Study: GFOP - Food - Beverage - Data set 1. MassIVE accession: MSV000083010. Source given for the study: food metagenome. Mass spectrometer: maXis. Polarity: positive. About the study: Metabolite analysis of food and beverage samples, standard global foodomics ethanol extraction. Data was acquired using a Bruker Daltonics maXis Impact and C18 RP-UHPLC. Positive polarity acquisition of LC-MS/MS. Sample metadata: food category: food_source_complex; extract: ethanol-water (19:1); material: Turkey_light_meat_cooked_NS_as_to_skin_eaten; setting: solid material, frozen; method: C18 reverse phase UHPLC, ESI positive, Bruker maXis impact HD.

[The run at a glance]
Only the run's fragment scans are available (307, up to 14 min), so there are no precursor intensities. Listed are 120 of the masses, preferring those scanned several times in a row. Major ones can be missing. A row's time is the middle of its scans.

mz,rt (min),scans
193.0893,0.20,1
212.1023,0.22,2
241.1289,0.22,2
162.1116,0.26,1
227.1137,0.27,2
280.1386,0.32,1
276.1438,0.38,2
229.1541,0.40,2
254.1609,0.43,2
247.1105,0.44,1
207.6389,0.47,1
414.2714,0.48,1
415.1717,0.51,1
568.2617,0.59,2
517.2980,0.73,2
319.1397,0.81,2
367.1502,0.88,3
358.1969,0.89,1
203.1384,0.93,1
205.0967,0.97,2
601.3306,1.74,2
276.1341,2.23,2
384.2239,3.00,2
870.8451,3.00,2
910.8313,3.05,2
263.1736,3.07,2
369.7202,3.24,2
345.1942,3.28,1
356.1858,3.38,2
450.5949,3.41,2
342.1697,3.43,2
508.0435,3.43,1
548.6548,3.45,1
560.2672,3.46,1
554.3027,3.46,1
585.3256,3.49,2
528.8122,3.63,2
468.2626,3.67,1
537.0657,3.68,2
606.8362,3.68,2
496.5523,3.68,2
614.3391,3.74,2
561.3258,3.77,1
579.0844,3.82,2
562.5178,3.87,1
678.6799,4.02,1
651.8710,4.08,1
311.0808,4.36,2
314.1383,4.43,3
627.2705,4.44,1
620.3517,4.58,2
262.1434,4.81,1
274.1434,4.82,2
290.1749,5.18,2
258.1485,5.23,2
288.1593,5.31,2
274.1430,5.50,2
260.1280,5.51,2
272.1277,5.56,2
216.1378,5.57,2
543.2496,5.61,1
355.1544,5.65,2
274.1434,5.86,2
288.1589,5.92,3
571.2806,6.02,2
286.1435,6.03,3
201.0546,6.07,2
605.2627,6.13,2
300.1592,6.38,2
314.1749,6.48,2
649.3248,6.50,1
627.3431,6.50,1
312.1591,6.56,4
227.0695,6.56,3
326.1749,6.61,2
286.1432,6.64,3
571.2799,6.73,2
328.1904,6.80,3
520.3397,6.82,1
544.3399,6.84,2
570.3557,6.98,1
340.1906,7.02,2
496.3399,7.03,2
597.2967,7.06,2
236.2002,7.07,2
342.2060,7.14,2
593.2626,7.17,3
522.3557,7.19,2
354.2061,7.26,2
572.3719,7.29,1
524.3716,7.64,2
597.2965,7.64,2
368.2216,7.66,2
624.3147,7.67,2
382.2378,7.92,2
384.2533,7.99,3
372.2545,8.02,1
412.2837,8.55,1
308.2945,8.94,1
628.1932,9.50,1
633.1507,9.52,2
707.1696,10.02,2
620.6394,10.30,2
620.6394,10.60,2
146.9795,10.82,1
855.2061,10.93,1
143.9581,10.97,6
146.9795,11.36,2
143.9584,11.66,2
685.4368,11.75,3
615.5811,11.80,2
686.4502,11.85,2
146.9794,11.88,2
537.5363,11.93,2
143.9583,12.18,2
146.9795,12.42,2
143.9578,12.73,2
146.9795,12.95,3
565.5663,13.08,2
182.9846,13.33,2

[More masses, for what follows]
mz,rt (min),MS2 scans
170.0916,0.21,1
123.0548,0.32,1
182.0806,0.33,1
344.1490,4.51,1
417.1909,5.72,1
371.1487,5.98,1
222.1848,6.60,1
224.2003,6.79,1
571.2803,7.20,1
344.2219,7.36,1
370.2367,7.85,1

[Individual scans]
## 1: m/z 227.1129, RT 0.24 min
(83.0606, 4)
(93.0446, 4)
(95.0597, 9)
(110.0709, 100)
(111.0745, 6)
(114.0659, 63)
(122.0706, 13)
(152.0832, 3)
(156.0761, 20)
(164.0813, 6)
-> [M+H]+ of C9H14N4O3. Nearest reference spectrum Carnosine, NCCC(O)=NC(Cc1cnc[nH]1)C(=O)O; the fit is partial, so an isomer is as likely.
Fragment ions:
83.0606 C4H7N2+
93.0446 C5H5N2+
95.0597 C5H7N2+
110.0709 C5H8N3+
122.0706 C6H8N3+
156.0761 C6H10N3O2+ (C3H5NO lost)
164.0813 C8H10N3O+ (CH5NO2 lost)

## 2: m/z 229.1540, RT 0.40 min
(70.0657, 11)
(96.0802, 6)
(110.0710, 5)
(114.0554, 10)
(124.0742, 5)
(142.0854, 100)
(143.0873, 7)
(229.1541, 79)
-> Tentatively Tmap, CC(C(=O)N1CCCC1C(=O)[O-])[N+](C)(C)C (C11H21N2O3, [M]+).
Structure candidates, most likely first:
Tmap, CC(C(=O)N1CCCC1C(=O)[O-])[N+](C)(C)C as [M]+: 69%
C[N+](C)(C)CCC(=O)N1CCCC1C(=O)O as [M]+ (in silico): 3%
none of these: 28%
Fragment ions:
70.0657 C4H8N+
96.0802 C6H10N+
114.0554 C5H8NO2+
124.0742 C7H10NO+
142.0854 C7H12NO2+ (C4H9NO lost)
229.1541 precursor

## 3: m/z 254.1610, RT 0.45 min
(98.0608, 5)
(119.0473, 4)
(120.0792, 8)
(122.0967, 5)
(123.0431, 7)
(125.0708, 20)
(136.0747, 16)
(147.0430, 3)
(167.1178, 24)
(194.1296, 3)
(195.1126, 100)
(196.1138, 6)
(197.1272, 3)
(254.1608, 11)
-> Tentatively Verpacamide A, NC(N)=NCCCC1NC(=O)C2CCCN2C1=O or a related isomer (C11H19N5O2, [M+H]+). Class: Carboxylic acids and derivatives.
Fragment ions:
122.0967 C8H12N+
123.0431 C7H7O2+
125.0708 C6H9N2O+
136.0747 C8H10NO+
167.1178 C9H15N2O+ (C2H5N3O lost)
195.1126 C10H15N2O2+ (CH5N3 lost)
254.1608 precursor

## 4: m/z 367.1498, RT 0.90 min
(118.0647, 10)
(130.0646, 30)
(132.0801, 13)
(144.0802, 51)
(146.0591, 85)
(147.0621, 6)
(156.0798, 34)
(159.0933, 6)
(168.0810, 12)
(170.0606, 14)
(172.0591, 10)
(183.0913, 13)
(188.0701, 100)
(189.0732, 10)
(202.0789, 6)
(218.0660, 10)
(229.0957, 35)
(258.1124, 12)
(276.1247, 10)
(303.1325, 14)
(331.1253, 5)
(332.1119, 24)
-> Putatively 1-beta-D-Glucopyranosyl-L-tryptophan (C17H22N2O7, [M+H]+): NC(Cc1cn(C2OC(CO)C(O)C(O)C2O)c2ccccc12)C(=O)O.
Fragment ions:
118.0647 C8H8N+
130.0646 C9H8N+ indolylmethyl (quinolinium)
132.0801 C9H10N+
144.0802 C10H10N+
146.0591 C9H8NO+
156.0798 C11H10N+
168.0810 C12H10N+
172.0591 C7H10NO4+
183.0913 C12H11N2+
188.0701 C11H10NO2+
218.0660 C8H12NO6+
229.0957 C13H13N2O2+
258.1124 C15H16NO3+
303.1325 C16H19N2O4+ (CH2O2 + H2O lost)
332.1119 C17H18NO6+ (H2O + NH3 lost)

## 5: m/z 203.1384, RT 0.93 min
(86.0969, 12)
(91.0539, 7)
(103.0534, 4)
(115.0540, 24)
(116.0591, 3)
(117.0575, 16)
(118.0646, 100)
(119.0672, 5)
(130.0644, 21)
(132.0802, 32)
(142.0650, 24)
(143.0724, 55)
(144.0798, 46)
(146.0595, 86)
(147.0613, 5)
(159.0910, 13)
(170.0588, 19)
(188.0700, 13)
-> Tentatively Ala-Leu, CC(C)CC(NC(=O)C(C)N)C(=O)O or a related isomer (C9H18N2O3, [M+H]+). Much of the strong signal is not assigned to this ion.

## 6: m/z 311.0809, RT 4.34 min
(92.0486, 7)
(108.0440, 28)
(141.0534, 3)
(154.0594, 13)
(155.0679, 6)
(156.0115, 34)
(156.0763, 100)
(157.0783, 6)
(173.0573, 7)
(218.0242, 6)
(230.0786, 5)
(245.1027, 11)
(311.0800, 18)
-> [M+H]+ of C12H14N4O4S, probably Sulfadimethoxine, COc1cc(NS(=O)(=O)c2ccc(N)cc2)nc(OC)n1. Class: Benzene and substituted derivatives.
Structure candidates for C12H14N4O4S [M+H]+, most likely first:
Sulfadimethoxine, COc1cc(NS(=O)(=O)c2ccc(N)cc2)nc(OC)n1: 79%
sulphamoprine, COc1cc(OC)nc(NS(=O)(=O)c2ccc(N)cc2)n1: 9%
Sulfadoxine, COc1ncnc(NS(=O)(=O)c2ccc(N)cc2)c1OC: 5%
none of these: 7%
Fragment ions:
92.0486 C6H6N+ (*c1ccc(N)cc1)
108.0440 C6H6NO+
156.0115 C6H6NO2S+ (*S(=O)(=O)c1ccc(N)cc1)
156.0763 C6H10N3O2+ (*Nc1cc(OC)nc(OC)n1)
245.1027 C12H13N4O2+ (H2O2S lost)
311.0800 precursor

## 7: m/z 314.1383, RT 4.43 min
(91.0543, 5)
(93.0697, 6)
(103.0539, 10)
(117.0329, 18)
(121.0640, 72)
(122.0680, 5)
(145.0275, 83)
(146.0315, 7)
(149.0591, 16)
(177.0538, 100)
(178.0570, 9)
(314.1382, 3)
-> C18H19NO4, seen as [M+H]+. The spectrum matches feruloyltyramine, COc1cc(C=CC(=O)NCCc2ccc(O)cc2)ccc1O (MSI level 2).
Fragment ions:
91.0543 C7H7+ benzyl/tropylium
93.0697 C7H9+
103.0539 C8H7+
117.0329 C8H5O+
121.0640 C8H9O+ (*CCc1ccc(O)cc1)
145.0275 C9H5O2+
149.0591 C9H9O2+ (*C=Cc1ccc(O)c(OC)c1)
177.0538 C10H9O3+ feruloyl acylium
314.1382 precursor

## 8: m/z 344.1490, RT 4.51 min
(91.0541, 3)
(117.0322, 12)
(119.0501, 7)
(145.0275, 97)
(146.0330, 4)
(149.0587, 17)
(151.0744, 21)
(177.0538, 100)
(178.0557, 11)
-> n-feruloyl-3-methoxytyramine, C19H21NO5, [M+H]+, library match (level 2). SMILES COc1cc(C=CC(O)=NCCc2ccc(O)c(OC)c2)ccc1O Stereochemistry is not determined.
Fragment ions:
117.0322 C8H5O+
145.0275 C9H5O2+
149.0587 C9H9O2+
151.0744 C9H11O2+
177.0538 C10H9O3+

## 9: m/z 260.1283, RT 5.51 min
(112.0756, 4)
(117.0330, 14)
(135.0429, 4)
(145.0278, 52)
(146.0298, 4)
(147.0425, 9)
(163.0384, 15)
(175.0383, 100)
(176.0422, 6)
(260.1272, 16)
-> [M+H]+ of Ilepcimide (C15H17NO3); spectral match. O=C(C=Cc1ccc2c(c1)OCO2)N1CCCCC1.
Fragment ions:
112.0756 C6H10NO+ (*C(=O)N1CCCCC1)
117.0330 C8H5O+
135.0429 C8H7O2+
145.0278 C9H5O2+
147.0425 C9H7O2+ coumaroyl acylium
163.0384 C9H7O3+ caffeoyl acylium
175.0383 C10H7O3+ (*C(=O)C=Cc1ccc2c(c1)OCO2)
260.1272 precursor

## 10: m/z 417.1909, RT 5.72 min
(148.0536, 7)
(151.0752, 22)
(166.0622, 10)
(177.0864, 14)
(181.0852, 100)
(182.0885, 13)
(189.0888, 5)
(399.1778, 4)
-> Tentatively COc1ccc(CC2COC(=O)C2Cc2cc(OC)c(OC)c(OC)c2)cc1OC (C23H28O7, [M+H]+). Class: Furanoid lignans.
Structure candidates for C23H28O7 [M+H]+, most likely first:
COc1ccc(CC2COC(=O)C2Cc2cc(OC)c(OC)c(OC)c2)cc1OC: 54%
none of these: 46%
Fragment ions:
151.0752 C9H11O2+
181.0852 C10H13O3+
399.1778 C23H27O6+ (H2O lost)

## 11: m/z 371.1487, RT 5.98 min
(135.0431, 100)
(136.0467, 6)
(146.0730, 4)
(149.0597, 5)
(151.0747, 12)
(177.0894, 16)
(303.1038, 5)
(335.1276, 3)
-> Tentatively Kusunokinin, COc1ccc(CC2COC(=O)C2Cc2ccc3c(c2)OCO3)cc1OC (C21H22O6, [M+H]+).
Structure candidates for C21H22O6 [M+H]+, most likely first:
Kusunokinin, COc1ccc(CC2COC(=O)C2Cc2ccc3c(c2)OCO3)cc1OC: 67%
COc1ccc(CC2COC(=O)C2Cc2cccc3c2OCO3)cc1OC: 4%
none of these: 29%
Fragment ions:
135.0431 C8H7O2+
149.0597 C9H9O2+
151.0747 C9H11O2+
177.0894 C11H13O2+

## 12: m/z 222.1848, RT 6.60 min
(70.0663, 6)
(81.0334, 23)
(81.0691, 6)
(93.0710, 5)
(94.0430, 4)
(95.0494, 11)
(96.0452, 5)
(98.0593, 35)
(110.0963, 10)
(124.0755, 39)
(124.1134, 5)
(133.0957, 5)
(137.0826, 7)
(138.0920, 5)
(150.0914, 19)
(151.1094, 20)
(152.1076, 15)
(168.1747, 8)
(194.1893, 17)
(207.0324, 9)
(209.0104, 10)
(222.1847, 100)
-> Likely the lipid FA 10:2 amide of pyrrolidine (C14H23NO, [M+H]+).
Fragment ions:
81.0334 C5H5O+
81.0691 C6H9+
95.0494 C6H7O+
98.0593 C5H8NO+
110.0963 C7H12N+
124.0755 C7H10NO+ (C7H14 lost)
137.0826 C8H11NO+•
150.0914 C9H12NO+ (C5H12 lost)
168.1747 C11H22N+ (C3H2O lost)
194.1893 C13H24N+ (CO lost)
222.1847 precursor

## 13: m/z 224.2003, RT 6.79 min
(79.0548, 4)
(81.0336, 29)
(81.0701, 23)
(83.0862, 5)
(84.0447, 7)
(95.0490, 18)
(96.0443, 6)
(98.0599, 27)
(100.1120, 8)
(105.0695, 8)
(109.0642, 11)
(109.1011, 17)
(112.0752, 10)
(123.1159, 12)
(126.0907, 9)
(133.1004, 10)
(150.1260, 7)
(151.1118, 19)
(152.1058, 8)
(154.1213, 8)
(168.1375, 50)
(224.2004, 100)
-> Likely the lipid FA 10:2 amide of isobutylamine (C14H25NO, [M+H]+).
Fragment ions:
79.0548 C6H7+
81.0336 C5H5O+
81.0701 C6H9+
83.0862 C6H11+
84.0447 C4H6NO+
95.0490 C6H7O+
96.0443 C5H6NO+
98.0599 C5H8NO+
100.1120 C6H14N+
105.0695 C8H9+
109.0642 C7H9O+
109.1011 C8H13+
112.0752 C6H10NO+
123.1159 C9H15+
126.0907 C7H12NO+ (C7H14 lost)
151.1118 C10H15O+ (C4H11N lost)
152.1058 C9H14NO+ (C5H12 lost)
154.1213 C9H16NO+ (C5H10 lost)
168.1375 C10H18NO+ (C4H8 lost)
224.2004 precursor

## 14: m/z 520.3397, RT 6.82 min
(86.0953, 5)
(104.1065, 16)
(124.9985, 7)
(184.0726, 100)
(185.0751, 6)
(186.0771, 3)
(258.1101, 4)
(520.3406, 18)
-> Fragments are those of a lysophosphatidylcholine. Mass fits LPC 18:2, C26H50NO7P, as [M+H]+.
Fragment ions:
86.0953 C5H12N+
104.1065 C5H14NO+
124.9985 C2H6O4P+
184.0726 C5H15NO4P+
520.3406 precursor

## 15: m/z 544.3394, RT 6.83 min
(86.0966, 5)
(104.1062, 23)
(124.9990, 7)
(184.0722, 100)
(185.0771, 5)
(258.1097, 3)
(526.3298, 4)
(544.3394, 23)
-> Lipid: LPC 20:4 (C28H50NO7P, [M+H]+). The chain is known only by its carbons and double bonds.
Fragment ions:
86.0966 C5H12N+
104.1062 C5H14NO+
124.9990 C2H6O4P+
184.0722 C5H15NO4P+
544.3394 precursor

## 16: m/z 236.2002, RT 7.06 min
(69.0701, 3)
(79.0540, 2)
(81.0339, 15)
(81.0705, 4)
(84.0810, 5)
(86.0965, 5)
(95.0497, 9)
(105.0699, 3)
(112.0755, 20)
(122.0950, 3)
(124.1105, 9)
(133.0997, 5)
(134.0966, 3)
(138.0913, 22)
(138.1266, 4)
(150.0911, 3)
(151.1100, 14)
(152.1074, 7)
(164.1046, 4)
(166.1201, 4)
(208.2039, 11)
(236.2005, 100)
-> Likely the lipid FA 10:2 amide of piperidine (C15H25NO, [M+H]+).
Fragment ions:
69.0701 C5H9+
79.0540 C6H7+
81.0339 C5H5O+
81.0705 C6H9+
84.0810 C5H10N+
86.0965 C5H12N+
95.0497 C6H7O+
105.0699 C8H9+
112.0755 C6H10NO+
122.0950 C8H12N+
133.0997 C10H13+
134.0966 C9H12N+
138.0913 C8H12NO+ (C7H14 lost)
138.1266 C9H16N+ (C6H10O lost)
150.0911 C9H12NO+ (C6H14 lost)
208.2039 C14H26N+ (CO lost)
236.2005 precursor

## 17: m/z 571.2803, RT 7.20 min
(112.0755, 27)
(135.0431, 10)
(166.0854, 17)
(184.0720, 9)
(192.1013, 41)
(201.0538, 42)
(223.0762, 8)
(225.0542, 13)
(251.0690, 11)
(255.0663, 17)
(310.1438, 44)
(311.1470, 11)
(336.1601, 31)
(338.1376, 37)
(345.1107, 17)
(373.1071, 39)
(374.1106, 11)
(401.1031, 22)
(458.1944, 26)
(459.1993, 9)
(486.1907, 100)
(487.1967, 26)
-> Tentatively O=C(C1C=CC(c2ccc3c(c2)OCO3)C(C=Cc2ccc3c(c2)OCO3)C1C(=O)N1CCCCC1)N1CCCCC1 or a related isomer (C34H38N2O6, [M+H]+). Class: Benzodioxoles.
Structure candidates for C34H38N2O6 [M+H]+, most likely first:
O=C(C1C=CC(c2ccc3c(c2)OCO3)C(C=Cc2ccc3c(c2)OCO3)C1C(=O)N1CCCCC1)N1CCCCC1: 29%
O=C(C1C=CC(c2ccc3c(c2)OCO3)C(C(=O)N2CCCCC2)C1C=Cc1ccc2c(c1)OCO2)N1CCCCC1: 13%
Pipercyclobutanamide A(rel), O=C(C=CC1C(C=Cc2ccc3c(c2)OCO3)C(C(=O)N2CCCCC2)C1c1ccc2c(c1)OCO2)N1CCCCC1: 5%
O=C(C=CC1C(c2ccc3c(c2)OCO3)C=CC(C(=O)N2CCCCC2)C1c1ccc2c(c1)OCO2)N1CCCCC1: 5%
O=C(C1C(C=Cc2ccc3c(c2)OCO3)C(C=Cc2ccc3c(c2)OCO3)C1C(=O)N1CCCCC1)N1CCCCC1: 3%
none of these: 45%
Fragment ions:
112.0755 C6H10NO+
135.0431 C8H7O2+
166.0854 C9H12NO2+
192.1013 C11H14NO2+
201.0538 C12H9O3+
225.0542 C14H9O3+
251.0690 C16H11O3+
310.1438 C19H20NO3+
338.1376 C20H20NO4+
345.1107 C22H17O4+
373.1071 C23H17O5+
458.1944 C28H28NO5+
486.1907 C29H28NO6+ (C5H11N lost)

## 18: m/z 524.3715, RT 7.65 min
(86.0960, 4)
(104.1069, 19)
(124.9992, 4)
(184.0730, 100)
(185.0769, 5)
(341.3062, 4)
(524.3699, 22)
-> Lipid: LPC 18:0 (C26H54NO7P, [M+H]+).
Fragment ions:
104.1069 C5H14NO+
124.9992 C2H6O4P+
184.0730 C5H15NO4P+
524.3699 precursor

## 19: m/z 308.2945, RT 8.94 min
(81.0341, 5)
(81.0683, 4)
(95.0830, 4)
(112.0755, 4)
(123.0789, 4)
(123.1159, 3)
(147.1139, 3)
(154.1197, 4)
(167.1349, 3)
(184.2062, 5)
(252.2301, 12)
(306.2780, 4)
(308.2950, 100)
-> A weak lead: FA 16:2 amide of isobutylamine, C20H37NO, [M+H]+.
Fragment ions:
81.0341 C5H5O+
112.0755 C6H10NO+
123.1159 C9H15+
184.2062 C12H26N+
252.2301 C16H30NO+ (C4H8 lost)
308.2950 precursor

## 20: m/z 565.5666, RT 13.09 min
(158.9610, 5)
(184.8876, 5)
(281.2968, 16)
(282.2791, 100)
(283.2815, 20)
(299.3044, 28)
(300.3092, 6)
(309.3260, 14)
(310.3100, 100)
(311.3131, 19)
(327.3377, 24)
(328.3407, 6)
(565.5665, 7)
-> Tentatively N-[2-(hexadecanoylamino)ethyl]octadecanamide, CCCCCCCCCCCCCCCCCC(=O)NCCNC(=O)CCCCCCCCCCCCCCC or a related isomer (C36H72N2O2, [M+H]+). Class: Fatty Acyls.
Fragment ions:
282.2791 C18H36NO+
299.3044 C18H39N2O+
309.3260 C20H41N2+
310.3100 C20H40NO+
327.3377 C20H43N2O+
565.5665 precursor

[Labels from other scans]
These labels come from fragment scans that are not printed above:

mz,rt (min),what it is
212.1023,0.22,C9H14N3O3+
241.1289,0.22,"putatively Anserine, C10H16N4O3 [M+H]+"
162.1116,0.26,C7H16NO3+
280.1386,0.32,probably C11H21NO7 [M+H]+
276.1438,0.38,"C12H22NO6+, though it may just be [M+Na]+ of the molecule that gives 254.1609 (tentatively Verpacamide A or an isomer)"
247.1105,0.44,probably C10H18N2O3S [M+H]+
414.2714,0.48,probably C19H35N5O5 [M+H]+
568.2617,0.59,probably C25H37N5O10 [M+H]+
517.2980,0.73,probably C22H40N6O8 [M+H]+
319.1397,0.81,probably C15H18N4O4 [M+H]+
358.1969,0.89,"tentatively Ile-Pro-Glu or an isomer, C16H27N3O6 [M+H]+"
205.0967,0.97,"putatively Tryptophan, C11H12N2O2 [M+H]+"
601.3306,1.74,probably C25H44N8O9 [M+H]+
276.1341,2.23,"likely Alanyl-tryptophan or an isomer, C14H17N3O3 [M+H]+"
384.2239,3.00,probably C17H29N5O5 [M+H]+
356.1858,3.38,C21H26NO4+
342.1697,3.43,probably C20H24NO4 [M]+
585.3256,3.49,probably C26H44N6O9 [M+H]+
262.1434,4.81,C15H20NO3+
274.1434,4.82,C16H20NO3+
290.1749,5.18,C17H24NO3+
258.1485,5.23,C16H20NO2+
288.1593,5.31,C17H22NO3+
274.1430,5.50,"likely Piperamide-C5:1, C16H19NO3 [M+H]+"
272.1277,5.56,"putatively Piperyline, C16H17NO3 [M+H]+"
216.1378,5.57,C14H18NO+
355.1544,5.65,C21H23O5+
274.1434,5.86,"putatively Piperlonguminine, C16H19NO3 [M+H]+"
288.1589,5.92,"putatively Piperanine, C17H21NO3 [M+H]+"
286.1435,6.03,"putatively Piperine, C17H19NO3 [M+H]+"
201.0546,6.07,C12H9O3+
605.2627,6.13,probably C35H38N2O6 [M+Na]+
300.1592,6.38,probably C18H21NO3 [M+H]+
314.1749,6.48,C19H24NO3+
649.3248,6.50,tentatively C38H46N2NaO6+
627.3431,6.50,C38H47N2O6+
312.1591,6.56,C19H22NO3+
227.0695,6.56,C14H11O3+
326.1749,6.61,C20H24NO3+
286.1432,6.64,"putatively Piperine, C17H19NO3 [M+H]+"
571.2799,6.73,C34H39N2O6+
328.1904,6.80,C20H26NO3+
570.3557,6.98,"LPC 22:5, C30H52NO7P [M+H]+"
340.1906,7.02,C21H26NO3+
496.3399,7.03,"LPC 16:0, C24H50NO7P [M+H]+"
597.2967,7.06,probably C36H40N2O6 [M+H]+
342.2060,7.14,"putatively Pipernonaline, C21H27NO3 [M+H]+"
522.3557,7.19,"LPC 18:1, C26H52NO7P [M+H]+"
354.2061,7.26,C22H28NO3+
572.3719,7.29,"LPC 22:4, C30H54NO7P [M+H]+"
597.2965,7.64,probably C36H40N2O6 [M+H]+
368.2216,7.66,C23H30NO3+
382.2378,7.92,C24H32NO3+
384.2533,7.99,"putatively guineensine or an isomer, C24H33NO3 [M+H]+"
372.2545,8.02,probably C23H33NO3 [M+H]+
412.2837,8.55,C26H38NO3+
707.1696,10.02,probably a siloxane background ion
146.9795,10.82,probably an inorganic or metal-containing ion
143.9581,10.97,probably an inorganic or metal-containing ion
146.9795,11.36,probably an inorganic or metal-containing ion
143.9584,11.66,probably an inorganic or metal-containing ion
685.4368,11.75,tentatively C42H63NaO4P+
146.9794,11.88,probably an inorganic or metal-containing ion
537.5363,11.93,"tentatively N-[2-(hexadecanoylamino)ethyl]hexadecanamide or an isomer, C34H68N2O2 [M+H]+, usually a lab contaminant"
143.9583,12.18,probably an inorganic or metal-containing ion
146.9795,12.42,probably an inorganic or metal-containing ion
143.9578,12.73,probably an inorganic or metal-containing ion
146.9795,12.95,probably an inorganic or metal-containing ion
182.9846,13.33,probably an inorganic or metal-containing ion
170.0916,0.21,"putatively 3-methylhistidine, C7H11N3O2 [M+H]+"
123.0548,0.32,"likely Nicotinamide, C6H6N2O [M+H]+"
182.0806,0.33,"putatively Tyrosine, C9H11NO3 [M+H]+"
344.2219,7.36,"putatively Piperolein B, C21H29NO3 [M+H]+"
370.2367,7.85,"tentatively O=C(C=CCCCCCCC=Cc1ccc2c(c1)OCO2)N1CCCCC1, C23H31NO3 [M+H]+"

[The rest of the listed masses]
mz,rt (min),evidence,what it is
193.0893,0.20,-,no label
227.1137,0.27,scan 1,"tentatively Carnosine or an isomer, C9H14N4O3 [M+H]+"
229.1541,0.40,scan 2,"tentatively Tmap, C11H21N2O3 [M]+"
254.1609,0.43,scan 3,"tentatively Verpacamide A or an isomer, C11H19N5O2 [M+H]+"
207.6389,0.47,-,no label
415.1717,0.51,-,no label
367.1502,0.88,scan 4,"putatively 1-beta-D-Glucopyranosyl-L-tryptophan, C17H22N2O7 [M+H]+"
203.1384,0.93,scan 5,"tentatively Ala-Leu or an isomer, C9H18N2O3 [M+H]+ (the spectrum may be mixed)"
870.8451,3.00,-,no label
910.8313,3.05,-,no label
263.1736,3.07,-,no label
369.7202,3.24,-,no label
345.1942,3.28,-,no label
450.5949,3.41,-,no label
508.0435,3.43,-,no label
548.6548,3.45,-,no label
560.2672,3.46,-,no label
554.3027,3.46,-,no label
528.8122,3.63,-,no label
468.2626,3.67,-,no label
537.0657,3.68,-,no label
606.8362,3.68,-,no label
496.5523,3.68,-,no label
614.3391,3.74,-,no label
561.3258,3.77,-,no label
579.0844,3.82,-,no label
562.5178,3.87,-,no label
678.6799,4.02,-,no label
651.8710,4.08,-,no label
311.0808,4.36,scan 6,"likely Sulfadimethoxine, C12H14N4O4S [M+H]+, often an added standard"
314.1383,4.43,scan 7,"putatively feruloyltyramine, C18H19NO4 [M+H]+"
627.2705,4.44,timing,probably [2M+H]+ of the molecule that gives 314.1383 (putatively feruloyltyramine)
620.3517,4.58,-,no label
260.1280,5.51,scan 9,"putatively Ilepcimide, C15H17NO3 [M+H]+"
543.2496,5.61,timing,probably [2M+H]+ of the molecule that gives 272.1277 (putatively Piperyline)
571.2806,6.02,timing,probably [2M+H]+ of the molecule that gives 286.1435 (putatively Piperine)
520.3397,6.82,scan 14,"LPC 18:2, C26H50NO7P [M+H]+"
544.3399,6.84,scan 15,"LPC 20:4, C28H50NO7P [M+H]+"
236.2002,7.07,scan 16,"likely FA 10:2 amide of piperidine, C15H25NO [M+H]+"
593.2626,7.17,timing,probably [M+Na]+ of the molecule that gives 571.2803 (C34H38N2O6)
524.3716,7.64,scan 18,"LPC 18:0, C26H54NO7P [M+H]+"
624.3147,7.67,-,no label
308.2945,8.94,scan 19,"tentatively FA 16:2 amide of isobutylamine, C20H37NO [M+H]+"
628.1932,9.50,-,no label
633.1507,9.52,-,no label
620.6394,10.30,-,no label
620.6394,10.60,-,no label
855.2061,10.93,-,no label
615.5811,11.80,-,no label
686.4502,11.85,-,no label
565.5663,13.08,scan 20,"tentatively N-[2-(hexadecanoylamino)ethyl]octadecanamide or an isomer, C36H72N2O2 [M+H]+, usually a lab contaminant"
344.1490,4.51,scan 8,"putatively n-feruloyl-3-methoxytyramine, C19H21NO5 [M+H]+"
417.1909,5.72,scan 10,"tentatively COc1ccc(CC2COC(=O)C2Cc2cc(OC)c(OC)c(OC)c2)cc1OC, C23H28O7 [M+H]+"
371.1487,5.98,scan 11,"tentatively Kusunokinin, C21H22O6 [M+H]+"
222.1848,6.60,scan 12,"likely FA 10:2 amide of pyrrolidine, C14H23NO [M+H]+"
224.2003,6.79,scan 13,"likely FA 10:2 amide of isobutylamine, C14H25NO [M+H]+"
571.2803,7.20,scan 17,"tentatively O=C(C1C=CC(c2ccc3c(c2)OCO3)C(C=Cc2ccc3c(c2)OCO3)C1C(=O)N1CCCCC1)N1CCCCC1 or an isomer, C34H38N2O6 [M+H]+"

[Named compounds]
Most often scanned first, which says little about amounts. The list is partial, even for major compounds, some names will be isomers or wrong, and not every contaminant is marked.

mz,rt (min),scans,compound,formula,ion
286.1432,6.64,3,putatively Piperine,C17H19NO3,[M+H]+
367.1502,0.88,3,putatively 1-beta-D-Glucopyranosyl-L-tryptophan,C17H22N2O7,[M+H]+
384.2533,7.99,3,putatively guineensine or an isomer,C24H33NO3,[M+H]+
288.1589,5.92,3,putatively Piperanine,C17H21NO3,[M+H]+
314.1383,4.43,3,putatively feruloyltyramine,C18H19NO4,[M+H]+
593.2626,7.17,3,tentatively O=C(C1C=CC(c2ccc3c(c2)OCO3)C(C=Cc2ccc3c(c2)OCO3)C1C(=O)N1CCCCC1)N1CCCCC1 or an isomer,C34H38N2O6,probably [M+Na]+
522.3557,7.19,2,LPC 18:1,C26H52NO7P,[M+H]+
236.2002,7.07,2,likely FA 10:2 amide of piperidine,C15H25NO,[M+H]+
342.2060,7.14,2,putatively Pipernonaline,C21H27NO3,[M+H]+
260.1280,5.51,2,putatively Ilepcimide,C15H17NO3,[M+H]+
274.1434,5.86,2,putatively Piperlonguminine,C16H19NO3,[M+H]+
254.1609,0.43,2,tentatively Verpacamide A or an isomer,C11H19N5O2,[M+H]+
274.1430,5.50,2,likely Piperamide-C5:1,C16H19NO3,[M+H]+
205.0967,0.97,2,putatively Tryptophan,C11H12N2O2,[M+H]+
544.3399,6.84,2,LPC 20:4,C28H50NO7P,[M+H]+
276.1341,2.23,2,likely Alanyl-tryptophan or an isomer,C14H17N3O3,[M+H]+
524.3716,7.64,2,LPC 18:0,C26H54NO7P,[M+H]+
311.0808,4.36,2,"likely Sulfadimethoxine, often an added standard",C12H14N4O4S,[M+H]+
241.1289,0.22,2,putatively Anserine,C10H16N4O3,[M+H]+
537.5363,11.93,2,"tentatively N-[2-(hexadecanoylamino)ethyl]hexadecanamide or an isomer, usually a lab contaminant",C34H68N2O2,[M+H]+
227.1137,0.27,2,tentatively Carnosine or an isomer,C9H14N4O3,[M+H]+
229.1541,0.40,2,tentatively Tmap,C11H21N2O3,[M]+
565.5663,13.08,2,"tentatively N-[2-(hexadecanoylamino)ethyl]octadecanamide or an isomer, usually a lab contaminant",C36H72N2O2,[M+H]+
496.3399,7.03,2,LPC 16:0,C24H50NO7P,[M+H]+
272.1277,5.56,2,putatively Piperyline,C16H17NO3,[M+H]+
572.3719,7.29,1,LPC 22:4,C30H54NO7P,[M+H]+
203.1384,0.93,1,tentatively Ala-Leu or an isomer (the spectrum may be mixed),C9H18N2O3,[M+H]+
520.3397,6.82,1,LPC 18:2,C26H50NO7P,[M+H]+
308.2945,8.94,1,tentatively FA 16:2 amide of isobutylamine,C20H37NO,[M+H]+
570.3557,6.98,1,LPC 22:5,C30H52NO7P,[M+H]+
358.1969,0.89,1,tentatively Ile-Pro-Glu or an isomer,C16H27N3O6,[M+H]+
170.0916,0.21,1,putatively 3-methylhistidine,C7H11N3O2,[M+H]+
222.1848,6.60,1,likely FA 10:2 amide of pyrrolidine,C14H23NO,[M+H]+
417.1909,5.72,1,tentatively COc1ccc(CC2COC(=O)C2Cc2cc(OC)c(OC)c(OC)c2)cc1OC,C23H28O7,[M+H]+
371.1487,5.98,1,tentatively Kusunokinin,C21H22O6,[M+H]+
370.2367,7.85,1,tentatively O=C(C=CCCCCCCC=Cc1ccc2c(c1)OCO2)N1CCCCC1,C23H31NO3,[M+H]+
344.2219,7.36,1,putatively Piperolein B,C21H29NO3,[M+H]+
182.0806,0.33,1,putatively Tyrosine,C9H11NO3,[M+H]+
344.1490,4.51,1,putatively n-feruloyl-3-methoxytyramine,C19H21NO5,[M+H]+
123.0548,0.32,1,likely Nicotinamide,C6H6N2O,[M+H]+
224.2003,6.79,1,likely FA 10:2 amide of isobutylamine,C14H25NO,[M+H]+